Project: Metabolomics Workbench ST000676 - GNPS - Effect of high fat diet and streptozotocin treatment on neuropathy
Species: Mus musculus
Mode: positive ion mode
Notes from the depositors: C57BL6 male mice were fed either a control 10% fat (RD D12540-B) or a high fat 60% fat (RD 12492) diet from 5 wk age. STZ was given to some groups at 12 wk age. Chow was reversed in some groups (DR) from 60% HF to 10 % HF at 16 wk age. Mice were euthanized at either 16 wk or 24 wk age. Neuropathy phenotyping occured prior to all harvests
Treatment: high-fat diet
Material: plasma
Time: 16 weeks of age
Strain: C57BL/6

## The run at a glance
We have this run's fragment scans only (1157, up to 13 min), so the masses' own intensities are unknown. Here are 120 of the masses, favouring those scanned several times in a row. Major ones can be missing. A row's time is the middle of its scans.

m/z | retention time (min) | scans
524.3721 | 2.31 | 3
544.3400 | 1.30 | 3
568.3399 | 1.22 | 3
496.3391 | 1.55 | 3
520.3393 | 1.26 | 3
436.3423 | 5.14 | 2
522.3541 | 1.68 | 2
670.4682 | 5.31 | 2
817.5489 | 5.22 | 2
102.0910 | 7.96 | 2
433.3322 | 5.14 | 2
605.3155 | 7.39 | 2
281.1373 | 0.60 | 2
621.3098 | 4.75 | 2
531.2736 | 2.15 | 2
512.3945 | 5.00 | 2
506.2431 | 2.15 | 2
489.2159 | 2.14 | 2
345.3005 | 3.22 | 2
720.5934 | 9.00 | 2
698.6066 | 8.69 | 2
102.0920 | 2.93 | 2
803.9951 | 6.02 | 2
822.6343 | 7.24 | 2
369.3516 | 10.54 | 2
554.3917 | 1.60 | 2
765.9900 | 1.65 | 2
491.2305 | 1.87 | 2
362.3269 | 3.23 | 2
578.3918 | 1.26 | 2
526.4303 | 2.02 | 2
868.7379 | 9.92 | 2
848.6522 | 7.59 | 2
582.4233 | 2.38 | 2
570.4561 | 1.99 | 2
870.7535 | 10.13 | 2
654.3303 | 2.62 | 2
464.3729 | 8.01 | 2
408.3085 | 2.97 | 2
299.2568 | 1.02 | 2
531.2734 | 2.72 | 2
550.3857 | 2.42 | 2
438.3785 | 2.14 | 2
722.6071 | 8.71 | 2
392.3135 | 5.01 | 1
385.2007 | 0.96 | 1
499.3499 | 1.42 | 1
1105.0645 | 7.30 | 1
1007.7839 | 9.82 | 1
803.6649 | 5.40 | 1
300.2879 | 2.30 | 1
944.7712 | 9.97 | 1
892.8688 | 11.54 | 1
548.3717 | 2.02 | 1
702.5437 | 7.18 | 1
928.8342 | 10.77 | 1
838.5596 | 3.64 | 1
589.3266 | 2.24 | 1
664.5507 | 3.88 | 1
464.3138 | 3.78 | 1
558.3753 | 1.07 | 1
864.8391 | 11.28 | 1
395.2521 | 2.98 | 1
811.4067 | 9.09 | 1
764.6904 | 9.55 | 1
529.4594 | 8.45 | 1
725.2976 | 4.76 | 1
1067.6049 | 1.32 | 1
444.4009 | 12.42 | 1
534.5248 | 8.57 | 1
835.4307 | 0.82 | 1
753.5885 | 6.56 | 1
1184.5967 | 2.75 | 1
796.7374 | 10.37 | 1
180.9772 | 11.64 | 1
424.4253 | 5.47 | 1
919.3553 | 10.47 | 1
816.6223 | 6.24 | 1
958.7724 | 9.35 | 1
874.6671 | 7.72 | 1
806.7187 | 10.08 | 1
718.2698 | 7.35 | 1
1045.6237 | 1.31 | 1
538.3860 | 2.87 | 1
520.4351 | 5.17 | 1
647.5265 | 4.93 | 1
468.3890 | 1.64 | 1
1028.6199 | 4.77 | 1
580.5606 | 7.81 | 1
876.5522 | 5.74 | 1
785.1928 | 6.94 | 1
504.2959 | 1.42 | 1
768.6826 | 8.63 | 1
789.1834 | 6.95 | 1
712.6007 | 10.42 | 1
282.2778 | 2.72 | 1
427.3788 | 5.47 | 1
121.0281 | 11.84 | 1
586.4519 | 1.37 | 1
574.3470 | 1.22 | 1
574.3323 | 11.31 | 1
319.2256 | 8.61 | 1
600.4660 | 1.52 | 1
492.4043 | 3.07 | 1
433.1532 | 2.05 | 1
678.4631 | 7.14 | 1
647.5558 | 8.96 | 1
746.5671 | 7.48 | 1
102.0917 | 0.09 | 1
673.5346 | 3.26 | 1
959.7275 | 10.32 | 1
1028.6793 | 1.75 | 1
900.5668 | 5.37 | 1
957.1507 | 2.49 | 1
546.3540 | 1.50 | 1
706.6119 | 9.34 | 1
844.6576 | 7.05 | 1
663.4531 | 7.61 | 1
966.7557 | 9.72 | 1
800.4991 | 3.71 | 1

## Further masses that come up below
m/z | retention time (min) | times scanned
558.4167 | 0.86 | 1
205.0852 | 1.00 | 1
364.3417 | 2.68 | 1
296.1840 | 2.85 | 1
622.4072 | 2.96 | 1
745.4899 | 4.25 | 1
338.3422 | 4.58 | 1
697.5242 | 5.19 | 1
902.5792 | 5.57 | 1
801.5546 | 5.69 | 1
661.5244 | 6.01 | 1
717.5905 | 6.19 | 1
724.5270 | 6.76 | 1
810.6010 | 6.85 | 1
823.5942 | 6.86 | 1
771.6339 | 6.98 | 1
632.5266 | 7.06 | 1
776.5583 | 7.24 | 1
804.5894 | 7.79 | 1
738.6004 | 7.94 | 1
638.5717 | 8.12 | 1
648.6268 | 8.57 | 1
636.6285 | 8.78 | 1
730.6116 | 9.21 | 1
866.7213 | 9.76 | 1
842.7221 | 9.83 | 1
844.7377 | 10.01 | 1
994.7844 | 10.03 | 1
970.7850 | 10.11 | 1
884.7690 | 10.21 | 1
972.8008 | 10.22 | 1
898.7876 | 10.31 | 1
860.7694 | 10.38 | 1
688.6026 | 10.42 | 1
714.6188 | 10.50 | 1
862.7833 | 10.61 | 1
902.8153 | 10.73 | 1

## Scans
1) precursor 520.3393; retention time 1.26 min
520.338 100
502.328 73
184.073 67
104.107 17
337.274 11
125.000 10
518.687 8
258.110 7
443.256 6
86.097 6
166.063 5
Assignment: [M+H]+ of LPC 18:2, C26H50NO7P (rule-based lipid annotation). The chain is known only by its carbons and double bonds.
Annotated peaks: 86.097: C5H12N+; 104.107: C5H14NO+; 125.000: C2H6O4P+; 166.063: C5H13NO3P+; 184.073: C5H15NO4P+; 258.110: C8H21NO6P+; 337.274: C21H37O3+; 443.256: C23H40O6P+; 502.328: C26H49NO6P+ loss of H2O; 520.338: C26H51NO7P+ precursor

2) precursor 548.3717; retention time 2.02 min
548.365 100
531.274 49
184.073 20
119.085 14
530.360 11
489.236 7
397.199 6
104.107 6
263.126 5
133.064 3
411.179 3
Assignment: LPC 20:2, C28H54NO7P, [M+H]+; lysophosphatidylcholine by its class-specific fragments. Double-bond position and branching are not determined.
Annotated peaks: 104.107: C5H14NO+; 119.085: C9H11+; 133.064: C9H9O+; 184.073: C5H15NO4P+; 263.126: C15H19O4+; 530.360: C28H53NO6P+ loss of H2O; 548.365: C28H55NO7P+ precursor

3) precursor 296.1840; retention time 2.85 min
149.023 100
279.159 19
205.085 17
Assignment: Tentatively Dibutyl phthalate, CCCCOC(=O)c1ccccc1C(=O)OCCCC or a related isomer (C16H22O4, [M+NH4]+). Likely class: Benzene and substituted derivatives.
Annotated peaks: 149.023: C8H5O3+; 279.159: C16H23O4+ loss of NH3

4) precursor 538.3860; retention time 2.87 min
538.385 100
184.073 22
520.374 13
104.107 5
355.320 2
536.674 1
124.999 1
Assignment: Lipid: LPC 19:0 (C27H56NO7P, [M+H]+). Branching and the place of the chain on the backbone are not determined.
Annotated peaks: 104.107: C5H14NO+; 124.999: C2H6O4P+; 184.073: C5H15NO4P+; 355.320: C22H43O3+; 520.374: C27H55NO6P+ loss of H2O; 538.385: C27H57NO7P+ precursor

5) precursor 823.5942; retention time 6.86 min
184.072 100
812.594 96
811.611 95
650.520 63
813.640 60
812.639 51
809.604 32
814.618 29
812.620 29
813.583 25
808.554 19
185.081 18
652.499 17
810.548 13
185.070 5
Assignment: Tentatively the lipid PC 38:6 (C46H80NO8P, [M+NH4]+).

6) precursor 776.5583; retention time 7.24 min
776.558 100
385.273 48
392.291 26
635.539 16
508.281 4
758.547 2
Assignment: Tentatively the lipid PE O-40:7 (C45H78NO7P, [M+H]+).
Annotated peaks: 392.291: C20H43NO4P+; 508.281: C27H43NO6P+; 635.539: C43H71O3+; 758.547: C45H77NO6P+ loss of H2O; 776.558: C45H79NO7P+ precursor

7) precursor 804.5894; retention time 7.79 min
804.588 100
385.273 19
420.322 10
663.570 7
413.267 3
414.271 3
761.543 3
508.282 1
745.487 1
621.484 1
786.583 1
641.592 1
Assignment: Probably PE O-42:7, C47H82NO7P, as [M+H]+.
Annotated peaks: 420.322: C22H47NO4P+; 508.282: C27H43NO6P+; 663.570: C45H75O3+; 761.543: C45H78O7P+ loss of C2H5N; 786.583: C47H81NO6P+ loss of H2O; 804.588: C47H83NO7P+ precursor

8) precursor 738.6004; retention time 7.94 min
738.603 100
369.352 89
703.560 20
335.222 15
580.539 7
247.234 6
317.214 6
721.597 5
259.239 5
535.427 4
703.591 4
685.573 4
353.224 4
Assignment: Tentatively CCCCCC(O)C=CC1C(O)CC(=O)C1CC=CCCCC(=O)OC1CCC2(C)C(=CCC3C2CCC2(C)C(C(C)CCCC(C)C)CCC32)C1 or a related isomer (C47H76O5, [M+NH4]+). Likely class: Steroids and steroid derivatives.
Structure candidates for C47H76O5 [M+NH4]+, most likely first: CCCCCC(O)C=CC1C(O)CC(=O)C1CC=CCCCC(=O)OC1CCC2(C)C(=CCC3C2CCC2(C)C(C(C)CCCC(C)C)CCC32)C1, p=0.30; none of these, p=0.70
Annotated peaks: 335.222: C20H31O4+; 353.224: C27H29+; 369.352: C27H45+; 685.573: C44H77O5+ loss of C3H3N; 738.603: C47H80NO5+ precursor

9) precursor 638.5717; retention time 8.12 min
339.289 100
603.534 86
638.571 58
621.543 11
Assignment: The fragments point to diacylglycerol: DG 18:1_18:1, C39H72O5, [M+NH4]+.
Annotated peaks: 339.289: C21H39O3+; 603.534: C39H71O4+ loss of H2O + NH3; 621.543: C39H73O5+ loss of NH3; 638.571: C39H76NO5+ precursor

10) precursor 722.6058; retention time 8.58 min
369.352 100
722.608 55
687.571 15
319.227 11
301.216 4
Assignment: Lipid CE 20:4;O2 (C47H76O4, [M+NH4]+); chains and positions are not fixed.
Annotated peaks: 301.216: C20H29O2+; 319.227: C20H31O3+; 369.352: C27H45+; 687.571: C47H75O3+ loss of H2O + NH3; 722.608: C47H80NO4+ precursor

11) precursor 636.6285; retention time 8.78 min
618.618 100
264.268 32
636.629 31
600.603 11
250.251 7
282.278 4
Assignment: ceramide; Cer 18:1;O2/23:0; C41H81NO3; [M+H]+. Double-bond positions are not determined.
Annotated peaks: 250.251: C17H32N+; 264.268: C18H34N+; 282.278: C18H36NO+; 618.618: C41H80NO2+ loss of H2O; 636.629: C41H82NO3+ precursor

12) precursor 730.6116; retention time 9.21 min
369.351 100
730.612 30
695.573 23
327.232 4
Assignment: Probably CE 22:6;O, C49H76O3, as [M+NH4]+.
Annotated peaks: 327.232: C22H31O2+; 369.351: C27H45+; 695.573: C49H75O2+ loss of H2O + NH3; 730.612: C49H80NO3+ precursor

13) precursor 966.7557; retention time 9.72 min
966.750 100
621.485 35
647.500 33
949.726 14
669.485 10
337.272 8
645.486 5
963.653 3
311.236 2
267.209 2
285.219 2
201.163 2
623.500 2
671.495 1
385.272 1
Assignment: Level 3: TG 60:13 | C63H96O6 | [M+NH4]+. Only the total of carbons and double bonds is known.
Annotated peaks: 201.163: C15H21+; 267.209: C20H27+; 285.219: C20H29O+; 311.236: C22H31O+; 337.272: C21H37O3+; 385.272: C25H37O3+; 621.485: C41H65O4+; 623.500: C41H67O4+; 645.486: C43H65O4+; 647.500: C43H67O4+; 669.485: C45H65O4+; 949.726: C63H97O6+ loss of NH3; 966.750: C63H100NO6+ precursor

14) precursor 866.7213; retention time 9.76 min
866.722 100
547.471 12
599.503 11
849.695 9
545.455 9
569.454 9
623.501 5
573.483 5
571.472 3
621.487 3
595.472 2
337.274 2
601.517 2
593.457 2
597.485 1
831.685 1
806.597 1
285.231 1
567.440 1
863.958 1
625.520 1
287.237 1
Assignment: Level 3: TG 52:7 | C55H92O6 | [M+NH4]+. Sum composition; the individual chains are not resolved.
Annotated peaks: 287.237: C20H31O+; 337.274: C21H37O3+; 545.455: C35H61O4+; 547.471: C35H63O4+; 567.440: C37H59O4+; 569.454: C37H61O4+; 571.472: C37H63O4+; 593.457: C39H61O4+; 595.472: C39H63O4+; 597.485: C39H65O4+; 599.503: C39H67O4+; 601.517: C39H69O4+; 621.487: C41H65O4+; 623.501: C41H67O4+; 625.520: C41H69O4+; 831.685: C55H91O5+ loss of H2O + NH3; 849.695: C55H93O6+ loss of NH3; 866.722: C55H96NO6+ precursor

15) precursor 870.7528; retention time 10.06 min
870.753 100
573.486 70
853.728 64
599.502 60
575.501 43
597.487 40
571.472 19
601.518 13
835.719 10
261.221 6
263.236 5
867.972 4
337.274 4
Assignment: Level 3: TG 52:5 | C55H96O6 | [M+NH4]+.
Annotated peaks: 261.221: C18H29O+; 263.236: C18H31O+; 337.274: C21H37O3+; 571.472: C37H63O4+; 573.486: C37H65O4+; 575.501: C37H67O4+; 597.487: C39H65O4+; 599.502: C39H67O4+; 601.518: C39H69O4+; 835.719: C55H95O5+ loss of H2O + NH3; 853.728: C55H97O6+ loss of NH3; 870.753: C55H100NO6+ precursor

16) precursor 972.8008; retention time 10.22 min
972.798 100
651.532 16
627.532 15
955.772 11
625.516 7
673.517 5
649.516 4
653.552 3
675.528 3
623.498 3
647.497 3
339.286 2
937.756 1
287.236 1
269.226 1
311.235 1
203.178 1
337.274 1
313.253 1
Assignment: Lipid: TG 60:10 (C63H102O6, [M+NH4]+).
Annotated peaks: 203.178: C15H23+; 269.226: C20H29+; 287.236: C20H31O+; 311.235: C22H31O+; 313.253: C22H33O+; 337.274: C21H37O3+; 625.516: C41H69O4+; 627.532: C41H71O4+; 649.516: C43H69O4+; 651.532: C43H71O4+; 653.552: C43H73O4+; 673.517: C45H69O4+; 955.772: C63H103O6+ loss of NH3; 972.798: C63H106NO6+ precursor

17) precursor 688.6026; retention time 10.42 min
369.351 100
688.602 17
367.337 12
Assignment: CE 20:5, C47H74O2, [M+NH4]+; cholesteryl ester by its class-specific fragments.
Annotated peaks: 367.337: C27H43+; 369.351: C27H45+; 688.602: C47H78NO2+ precursor

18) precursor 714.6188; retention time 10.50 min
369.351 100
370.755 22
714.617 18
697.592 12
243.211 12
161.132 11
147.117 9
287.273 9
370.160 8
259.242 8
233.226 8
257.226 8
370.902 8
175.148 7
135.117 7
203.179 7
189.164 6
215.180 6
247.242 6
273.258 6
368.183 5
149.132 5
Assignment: CE 22:6, C49H76O2, [M+NH4]+; cholesteryl ester by its class-specific fragments. Double-bond position and branching are not determined.
Annotated peaks: 135.117: C10H15+; 147.117: C11H15+; 149.132: C11H17+; 161.132: C12H17+; 175.148: C13H19+; 189.164: C14H21+; 203.179: C15H23+; 215.180: C16H23+; 233.226: C17H29+; 243.211: C18H27+; 247.242: C18H31+; 257.226: C19H29+; 259.242: C19H31+; 273.258: C20H33+; 287.273: C21H35+; 369.351: C27H45+; 697.592: C49H77O2+ loss of NH3; 714.617: C49H80NO2+ precursor

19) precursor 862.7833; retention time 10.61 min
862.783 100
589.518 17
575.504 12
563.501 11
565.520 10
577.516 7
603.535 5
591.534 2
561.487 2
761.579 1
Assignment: triacylglycerol; TG 51:2; C54H100O6; [M+NH4]+. Sum composition; the individual chains are not resolved.
Annotated peaks: 561.487: C36H65O4+; 563.501: C36H67O4+; 565.520: C36H69O4+; 575.504: C37H67O4+; 577.516: C37H69O4+; 589.518: C38H69O4+; 591.534: C38H71O4+; 603.535: C39H71O4+; 862.783: C54H104NO6+ precursor

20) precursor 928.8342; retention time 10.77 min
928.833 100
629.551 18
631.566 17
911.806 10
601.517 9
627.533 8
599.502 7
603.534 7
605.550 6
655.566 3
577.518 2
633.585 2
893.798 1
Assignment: Level 3: TG 56:4 | C59H106O6 | [M+NH4]+.
Annotated peaks: 577.518: C37H69O4+; 599.502: C39H67O4+; 601.517: C39H69O4+; 603.534: C39H71O4+; 605.550: C39H73O4+; 627.533: C41H71O4+; 629.551: C41H73O4+; 631.566: C41H75O4+; 633.585: C41H77O4+; 655.566: C43H75O4+; 893.798: C59H105O5+ loss of H2O + NH3; 911.806: C59H107O6+ loss of NH3; 928.833: C59H110NO6+ precursor

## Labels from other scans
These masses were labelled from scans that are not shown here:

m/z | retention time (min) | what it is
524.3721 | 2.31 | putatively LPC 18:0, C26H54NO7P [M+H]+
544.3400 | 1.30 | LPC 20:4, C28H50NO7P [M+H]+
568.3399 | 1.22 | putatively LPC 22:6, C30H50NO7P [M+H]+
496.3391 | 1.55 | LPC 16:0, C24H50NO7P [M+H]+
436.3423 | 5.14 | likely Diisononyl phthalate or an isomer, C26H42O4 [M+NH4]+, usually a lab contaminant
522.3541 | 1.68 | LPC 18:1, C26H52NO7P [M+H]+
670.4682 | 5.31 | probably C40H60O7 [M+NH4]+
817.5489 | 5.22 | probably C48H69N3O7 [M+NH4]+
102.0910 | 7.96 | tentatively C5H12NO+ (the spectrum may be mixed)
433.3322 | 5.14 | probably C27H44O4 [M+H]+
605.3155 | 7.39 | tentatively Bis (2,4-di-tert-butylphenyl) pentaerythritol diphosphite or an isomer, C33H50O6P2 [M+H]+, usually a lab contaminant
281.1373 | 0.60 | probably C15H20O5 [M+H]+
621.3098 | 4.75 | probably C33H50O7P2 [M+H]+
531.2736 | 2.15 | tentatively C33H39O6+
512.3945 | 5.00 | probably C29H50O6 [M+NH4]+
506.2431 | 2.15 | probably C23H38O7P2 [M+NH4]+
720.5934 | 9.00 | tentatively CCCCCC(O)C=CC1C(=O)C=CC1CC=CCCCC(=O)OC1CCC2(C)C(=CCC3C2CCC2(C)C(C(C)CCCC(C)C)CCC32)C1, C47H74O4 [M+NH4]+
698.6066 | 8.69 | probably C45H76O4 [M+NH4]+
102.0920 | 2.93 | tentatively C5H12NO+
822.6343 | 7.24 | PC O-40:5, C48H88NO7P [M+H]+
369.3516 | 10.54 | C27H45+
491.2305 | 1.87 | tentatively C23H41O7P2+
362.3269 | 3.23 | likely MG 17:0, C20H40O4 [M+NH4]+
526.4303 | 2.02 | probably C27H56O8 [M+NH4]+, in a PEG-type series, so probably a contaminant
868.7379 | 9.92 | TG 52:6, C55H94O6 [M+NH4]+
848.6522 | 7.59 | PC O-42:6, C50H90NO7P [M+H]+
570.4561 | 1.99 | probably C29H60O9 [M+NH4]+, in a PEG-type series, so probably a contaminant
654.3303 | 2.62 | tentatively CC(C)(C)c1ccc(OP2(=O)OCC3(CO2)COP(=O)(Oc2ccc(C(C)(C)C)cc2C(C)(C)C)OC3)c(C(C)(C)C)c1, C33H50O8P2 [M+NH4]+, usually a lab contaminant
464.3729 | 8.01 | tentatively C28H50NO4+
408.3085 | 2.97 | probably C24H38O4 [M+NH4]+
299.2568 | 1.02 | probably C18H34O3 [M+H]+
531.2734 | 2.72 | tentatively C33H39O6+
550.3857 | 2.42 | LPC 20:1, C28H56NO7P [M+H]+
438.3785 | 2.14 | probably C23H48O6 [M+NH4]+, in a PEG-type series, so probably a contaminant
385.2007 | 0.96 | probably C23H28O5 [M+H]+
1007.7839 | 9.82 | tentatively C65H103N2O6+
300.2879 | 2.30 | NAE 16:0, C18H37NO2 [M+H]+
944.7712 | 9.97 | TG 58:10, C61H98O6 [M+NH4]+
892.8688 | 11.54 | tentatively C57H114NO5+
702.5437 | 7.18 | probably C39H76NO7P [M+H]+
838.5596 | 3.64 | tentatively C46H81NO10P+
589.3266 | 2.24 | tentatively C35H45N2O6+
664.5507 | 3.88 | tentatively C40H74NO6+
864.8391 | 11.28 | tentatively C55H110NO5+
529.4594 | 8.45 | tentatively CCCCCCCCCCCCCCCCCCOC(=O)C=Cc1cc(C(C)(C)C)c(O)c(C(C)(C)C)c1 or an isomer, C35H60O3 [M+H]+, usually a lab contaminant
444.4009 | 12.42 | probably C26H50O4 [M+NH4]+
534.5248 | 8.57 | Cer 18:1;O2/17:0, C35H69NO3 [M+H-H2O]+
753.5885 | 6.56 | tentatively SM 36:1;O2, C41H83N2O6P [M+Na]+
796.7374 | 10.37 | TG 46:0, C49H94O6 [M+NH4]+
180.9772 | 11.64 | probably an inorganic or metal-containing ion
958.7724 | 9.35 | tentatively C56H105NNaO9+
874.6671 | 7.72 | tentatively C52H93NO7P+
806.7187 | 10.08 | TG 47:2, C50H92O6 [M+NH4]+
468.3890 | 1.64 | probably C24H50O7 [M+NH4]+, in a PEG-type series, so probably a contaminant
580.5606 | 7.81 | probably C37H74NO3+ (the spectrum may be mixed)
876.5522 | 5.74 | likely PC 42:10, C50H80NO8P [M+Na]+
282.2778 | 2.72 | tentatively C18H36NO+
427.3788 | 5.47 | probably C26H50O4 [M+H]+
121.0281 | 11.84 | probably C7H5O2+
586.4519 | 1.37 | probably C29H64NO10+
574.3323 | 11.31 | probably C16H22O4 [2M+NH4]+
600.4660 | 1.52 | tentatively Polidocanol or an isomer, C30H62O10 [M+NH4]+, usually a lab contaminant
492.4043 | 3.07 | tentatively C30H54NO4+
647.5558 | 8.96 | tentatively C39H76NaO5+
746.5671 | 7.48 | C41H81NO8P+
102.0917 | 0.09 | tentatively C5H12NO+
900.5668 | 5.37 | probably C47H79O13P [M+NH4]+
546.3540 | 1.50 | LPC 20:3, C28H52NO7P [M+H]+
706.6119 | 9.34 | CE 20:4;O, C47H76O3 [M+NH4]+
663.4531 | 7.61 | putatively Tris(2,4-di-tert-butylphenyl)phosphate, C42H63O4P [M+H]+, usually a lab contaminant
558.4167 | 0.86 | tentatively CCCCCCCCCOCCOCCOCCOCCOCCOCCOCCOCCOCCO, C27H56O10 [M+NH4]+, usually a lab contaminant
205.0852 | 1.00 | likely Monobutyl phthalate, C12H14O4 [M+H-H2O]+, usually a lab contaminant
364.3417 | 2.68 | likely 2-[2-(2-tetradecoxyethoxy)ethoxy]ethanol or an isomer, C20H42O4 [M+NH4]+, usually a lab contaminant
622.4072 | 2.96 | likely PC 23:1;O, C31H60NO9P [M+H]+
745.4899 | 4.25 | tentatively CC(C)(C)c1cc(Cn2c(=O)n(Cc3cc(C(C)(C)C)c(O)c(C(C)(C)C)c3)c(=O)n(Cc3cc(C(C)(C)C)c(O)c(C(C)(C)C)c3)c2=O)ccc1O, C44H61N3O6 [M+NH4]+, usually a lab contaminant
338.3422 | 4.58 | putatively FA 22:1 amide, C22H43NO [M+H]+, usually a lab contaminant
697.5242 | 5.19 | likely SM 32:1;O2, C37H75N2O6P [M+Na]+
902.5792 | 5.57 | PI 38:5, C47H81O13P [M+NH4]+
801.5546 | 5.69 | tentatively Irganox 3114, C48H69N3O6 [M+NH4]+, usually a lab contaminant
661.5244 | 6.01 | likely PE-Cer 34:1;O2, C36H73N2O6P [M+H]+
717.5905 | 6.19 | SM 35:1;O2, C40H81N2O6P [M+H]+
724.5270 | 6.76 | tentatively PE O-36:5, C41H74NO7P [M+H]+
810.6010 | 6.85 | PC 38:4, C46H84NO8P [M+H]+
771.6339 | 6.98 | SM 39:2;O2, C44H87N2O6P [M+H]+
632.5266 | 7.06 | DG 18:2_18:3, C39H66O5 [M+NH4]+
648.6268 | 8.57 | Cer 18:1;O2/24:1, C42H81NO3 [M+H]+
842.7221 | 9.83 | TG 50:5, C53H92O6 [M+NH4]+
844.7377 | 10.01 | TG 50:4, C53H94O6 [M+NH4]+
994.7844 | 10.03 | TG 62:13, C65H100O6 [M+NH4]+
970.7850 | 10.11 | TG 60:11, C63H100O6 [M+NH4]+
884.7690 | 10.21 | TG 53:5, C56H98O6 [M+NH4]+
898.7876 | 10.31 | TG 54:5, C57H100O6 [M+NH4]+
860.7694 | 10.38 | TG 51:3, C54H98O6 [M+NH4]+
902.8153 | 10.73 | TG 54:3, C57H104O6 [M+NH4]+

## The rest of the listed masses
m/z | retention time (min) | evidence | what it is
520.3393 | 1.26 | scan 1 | LPC 18:2, C26H50NO7P [M+H]+
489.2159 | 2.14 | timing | probably [M+H]+ of the molecule that gives 506.2431 (C23H38O7P2)
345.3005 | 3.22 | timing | probably [M+H]+ of the molecule that gives 362.3269 (likely MG 17:0)
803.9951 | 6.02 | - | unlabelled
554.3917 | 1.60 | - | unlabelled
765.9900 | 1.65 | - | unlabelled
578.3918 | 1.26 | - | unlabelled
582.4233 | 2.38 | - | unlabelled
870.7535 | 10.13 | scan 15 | TG 52:5, C55H96O6 [M+NH4]+
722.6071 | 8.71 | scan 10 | CE 20:4;O2, C47H76O4 [M+NH4]+
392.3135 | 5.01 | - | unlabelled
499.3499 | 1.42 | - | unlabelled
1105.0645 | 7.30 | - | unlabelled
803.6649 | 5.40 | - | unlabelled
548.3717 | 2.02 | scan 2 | LPC 20:2, C28H54NO7P [M+H]+
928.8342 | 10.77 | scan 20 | TG 56:4, C59H106O6 [M+NH4]+
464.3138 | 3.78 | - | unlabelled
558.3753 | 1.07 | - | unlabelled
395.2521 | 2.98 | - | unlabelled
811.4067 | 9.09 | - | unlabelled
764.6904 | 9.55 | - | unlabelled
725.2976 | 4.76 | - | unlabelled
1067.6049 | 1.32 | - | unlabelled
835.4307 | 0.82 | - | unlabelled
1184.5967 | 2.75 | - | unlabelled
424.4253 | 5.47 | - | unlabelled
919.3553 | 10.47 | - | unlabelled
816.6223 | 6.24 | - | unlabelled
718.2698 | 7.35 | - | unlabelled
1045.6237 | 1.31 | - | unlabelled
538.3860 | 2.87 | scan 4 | LPC 19:0, C27H56NO7P [M+H]+
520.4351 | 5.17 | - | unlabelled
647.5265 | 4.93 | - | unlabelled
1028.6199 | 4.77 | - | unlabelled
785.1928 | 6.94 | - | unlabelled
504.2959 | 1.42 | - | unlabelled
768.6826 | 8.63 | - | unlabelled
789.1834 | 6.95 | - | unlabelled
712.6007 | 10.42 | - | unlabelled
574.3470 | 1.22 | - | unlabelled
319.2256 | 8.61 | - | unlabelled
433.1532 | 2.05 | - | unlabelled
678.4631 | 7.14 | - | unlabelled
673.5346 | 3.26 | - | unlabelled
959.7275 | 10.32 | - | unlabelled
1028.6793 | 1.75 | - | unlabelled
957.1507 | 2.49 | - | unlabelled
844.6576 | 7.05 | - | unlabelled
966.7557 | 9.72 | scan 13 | TG 60:13, C63H96O6 [M+NH4]+
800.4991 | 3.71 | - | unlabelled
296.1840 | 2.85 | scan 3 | tentatively Dibutyl phthalate or an isomer, C16H22O4 [M+NH4]+, usually a lab contaminant
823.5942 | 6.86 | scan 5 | tentatively PC 38:6, C46H80NO8P [M+NH4]+
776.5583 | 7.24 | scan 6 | tentatively PE O-40:7, C45H78NO7P [M+H]+
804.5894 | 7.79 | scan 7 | likely PE O-42:7, C47H82NO7P [M+H]+
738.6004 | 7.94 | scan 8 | tentatively CCCCCC(O)C=CC1C(O)CC(=O)C1CC=CCCCC(=O)OC1CCC2(C)C(=CCC3C2CCC2(C)C(C(C)CCCC(C)C)CCC32)C1 or an isomer, C47H76O5 [M+NH4]+
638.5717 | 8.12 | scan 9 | DG 18:1_18:1, C39H72O5 [M+NH4]+
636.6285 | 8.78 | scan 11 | Cer 18:1;O2/23:0, C41H81NO3 [M+H]+
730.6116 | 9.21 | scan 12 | likely CE 22:6;O, C49H76O3 [M+NH4]+
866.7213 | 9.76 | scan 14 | TG 52:7, C55H92O6 [M+NH4]+
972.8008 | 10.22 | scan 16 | TG 60:10, C63H102O6 [M+NH4]+
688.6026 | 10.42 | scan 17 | CE 20:5, C47H74O2 [M+NH4]+
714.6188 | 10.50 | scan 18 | CE 22:6, C49H76O2 [M+NH4]+
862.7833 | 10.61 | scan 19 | TG 51:2, C54H100O6 [M+NH4]+

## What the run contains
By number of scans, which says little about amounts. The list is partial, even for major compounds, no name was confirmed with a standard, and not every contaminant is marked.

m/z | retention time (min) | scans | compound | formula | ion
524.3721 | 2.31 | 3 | putatively LPC 18:0 | C26H54NO7P | [M+H]+
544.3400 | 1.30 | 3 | LPC 20:4 | C28H50NO7P | [M+H]+
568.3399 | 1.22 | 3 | putatively LPC 22:6 | C30H50NO7P | [M+H]+
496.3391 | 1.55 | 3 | LPC 16:0 | C24H50NO7P | [M+H]+
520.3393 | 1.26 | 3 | LPC 18:2 | C26H50NO7P | [M+H]+
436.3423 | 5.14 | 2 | likely Diisononyl phthalate or an isomer, usually a lab contaminant | C26H42O4 | [M+NH4]+
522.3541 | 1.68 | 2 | LPC 18:1 | C26H52NO7P | [M+H]+
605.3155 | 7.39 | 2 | tentatively Bis (2,4-di-tert-butylphenyl) pentaerythritol diphosphite or an isomer, usually a lab contaminant | C33H50O6P2 | [M+H]+
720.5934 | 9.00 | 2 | tentatively CCCCCC(O)C=CC1C(=O)C=CC1CC=CCCCC(=O)OC1CCC2(C)C(=CCC3C2CCC2(C)C(C(C)CCCC(C)C)CCC32)C1 | C47H74O4 | [M+NH4]+
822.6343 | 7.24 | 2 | PC O-40:5 | C48H88NO7P | [M+H]+
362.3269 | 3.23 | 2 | likely MG 17:0 | C20H40O4 | [M+NH4]+
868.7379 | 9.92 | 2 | TG 52:6 | C55H94O6 | [M+NH4]+
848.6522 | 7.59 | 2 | PC O-42:6 | C50H90NO7P | [M+H]+
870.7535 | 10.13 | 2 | TG 52:5 | C55H96O6 | [M+NH4]+
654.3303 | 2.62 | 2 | tentatively CC(C)(C)c1ccc(OP2(=O)OCC3(CO2)COP(=O)(Oc2ccc(C(C)(C)C)cc2C(C)(C)C)OC3)c(C(C)(C)C)c1, usually a lab contaminant | C33H50O8P2 | [M+NH4]+
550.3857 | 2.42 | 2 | LPC 20:1 | C28H56NO7P | [M+H]+
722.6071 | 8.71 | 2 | CE 20:4;O2 | C47H76O4 | [M+NH4]+
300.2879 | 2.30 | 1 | NAE 16:0 | C18H37NO2 | [M+H]+
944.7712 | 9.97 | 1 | TG 58:10 | C61H98O6 | [M+NH4]+
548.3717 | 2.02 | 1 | LPC 20:2 | C28H54NO7P | [M+H]+
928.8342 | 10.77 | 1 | TG 56:4 | C59H106O6 | [M+NH4]+
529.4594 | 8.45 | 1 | tentatively CCCCCCCCCCCCCCCCCCOC(=O)C=Cc1cc(C(C)(C)C)c(O)c(C(C)(C)C)c1 or an isomer, usually a lab contaminant | C35H60O3 | [M+H]+
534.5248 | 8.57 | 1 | Cer 18:1;O2/17:0 | C35H69NO3 | [M+H-H2O]+
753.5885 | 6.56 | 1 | tentatively SM 36:1;O2 | C41H83N2O6P | [M+Na]+
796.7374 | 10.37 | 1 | TG 46:0 | C49H94O6 | [M+NH4]+
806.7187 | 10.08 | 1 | TG 47:2 | C50H92O6 | [M+NH4]+
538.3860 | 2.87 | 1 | LPC 19:0 | C27H56NO7P | [M+H]+
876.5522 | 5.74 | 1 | likely PC 42:10 | C50H80NO8P | [M+Na]+
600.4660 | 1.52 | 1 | tentatively Polidocanol or an isomer, usually a lab contaminant | C30H62O10 | [M+NH4]+
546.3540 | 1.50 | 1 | LPC 20:3 | C28H52NO7P | [M+H]+
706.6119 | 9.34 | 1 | CE 20:4;O | C47H76O3 | [M+NH4]+
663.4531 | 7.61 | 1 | putatively Tris(2,4-di-tert-butylphenyl)phosphate, usually a lab contaminant | C42H63O4P | [M+H]+
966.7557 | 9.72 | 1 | TG 60:13 | C63H96O6 | [M+NH4]+
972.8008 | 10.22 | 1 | TG 60:10 | C63H102O6 | [M+NH4]+
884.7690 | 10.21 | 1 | TG 53:5 | C56H98O6 | [M+NH4]+
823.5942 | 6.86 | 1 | tentatively PC 38:6 | C46H80NO8P | [M+NH4]+
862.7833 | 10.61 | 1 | TG 51:2 | C54H100O6 | [M+NH4]+
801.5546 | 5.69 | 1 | tentatively Irganox 3114, usually a lab contaminant | C48H69N3O6 | [M+NH4]+
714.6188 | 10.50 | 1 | CE 22:6 | C49H76O2 | [M+NH4]+
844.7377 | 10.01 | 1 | TG 50:4 | C53H94O6 | [M+NH4]+
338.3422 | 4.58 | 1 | putatively FA 22:1 amide, usually a lab contaminant | C22H43NO | [M+H]+
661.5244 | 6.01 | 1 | likely PE-Cer 34:1;O2 | C36H73N2O6P | [M+H]+
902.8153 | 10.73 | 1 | TG 54:3 | C57H104O6 | [M+NH4]+
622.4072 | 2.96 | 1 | likely PC 23:1;O | C31H60NO9P | [M+H]+
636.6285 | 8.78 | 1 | Cer 18:1;O2/23:0 | C41H81NO3 | [M+H]+
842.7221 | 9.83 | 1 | TG 50:5 | C53H92O6 | [M+NH4]+
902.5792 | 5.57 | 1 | PI 38:5 | C47H81O13P | [M+NH4]+
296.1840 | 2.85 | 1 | tentatively Dibutyl phthalate or an isomer, usually a lab contaminant | C16H22O4 | [M+NH4]+
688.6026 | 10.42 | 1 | CE 20:5 | C47H74O2 | [M+NH4]+
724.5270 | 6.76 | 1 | tentatively PE O-36:5 | C41H74NO7P | [M+H]+
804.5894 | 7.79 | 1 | likely PE O-42:7 | C47H82NO7P | [M+H]+
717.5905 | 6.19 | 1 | SM 35:1;O2 | C40H81N2O6P | [M+H]+
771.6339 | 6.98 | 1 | SM 39:2;O2 | C44H87N2O6P | [M+H]+
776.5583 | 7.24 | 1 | tentatively PE O-40:7 | C45H78NO7P | [M+H]+
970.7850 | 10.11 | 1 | TG 60:11 | C63H100O6 | [M+NH4]+
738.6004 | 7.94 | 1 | tentatively CCCCCC(O)C=CC1C(O)CC(=O)C1CC=CCCCC(=O)OC1CCC2(C)C(=CCC3C2CCC2(C)C(C(C)CCCC(C)C)CCC32)C1 or an isomer | C47H76O5 | [M+NH4]+
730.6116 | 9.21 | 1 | likely CE 22:6;O | C49H76O3 | [M+NH4]+
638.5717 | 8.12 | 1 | DG 18:1_18:1 | C39H72O5 | [M+NH4]+
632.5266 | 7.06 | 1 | DG 18:2_18:3 | C39H66O5 | [M+NH4]+
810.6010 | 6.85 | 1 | PC 38:4 | C46H84NO8P | [M+H]+
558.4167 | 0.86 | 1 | tentatively CCCCCCCCCOCCOCCOCCOCCOCCOCCOCCOCCOCCO, usually a lab contaminant | C27H56O10 | [M+NH4]+
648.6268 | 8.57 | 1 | Cer 18:1;O2/24:1 | C42H81NO3 | [M+H]+
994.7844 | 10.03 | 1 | TG 62:13 | C65H100O6 | [M+NH4]+
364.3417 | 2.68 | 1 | likely 2-[2-(2-tetradecoxyethoxy)ethoxy]ethanol or an isomer, usually a lab contaminant | C20H42O4 | [M+NH4]+
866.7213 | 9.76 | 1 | TG 52:7 | C55H92O6 | [M+NH4]+
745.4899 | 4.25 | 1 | tentatively CC(C)(C)c1cc(Cn2c(=O)n(Cc3cc(C(C)(C)C)c(O)c(C(C)(C)C)c3)c(=O)n(Cc3cc(C(C)(C)C)c(O)c(C(C)(C)C)c3)c2=O)ccc1O, usually a lab contaminant | C44H61N3O6 | [M+NH4]+
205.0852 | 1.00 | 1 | likely Monobutyl phthalate, usually a lab contaminant | C12H14O4 | [M+H-H2O]+
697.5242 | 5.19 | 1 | likely SM 32:1;O2 | C37H75N2O6P | [M+Na]+
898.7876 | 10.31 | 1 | TG 54:5 | C57H100O6 | [M+NH4]+
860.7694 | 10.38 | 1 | TG 51:3 | C54H98O6 | [M+NH4]+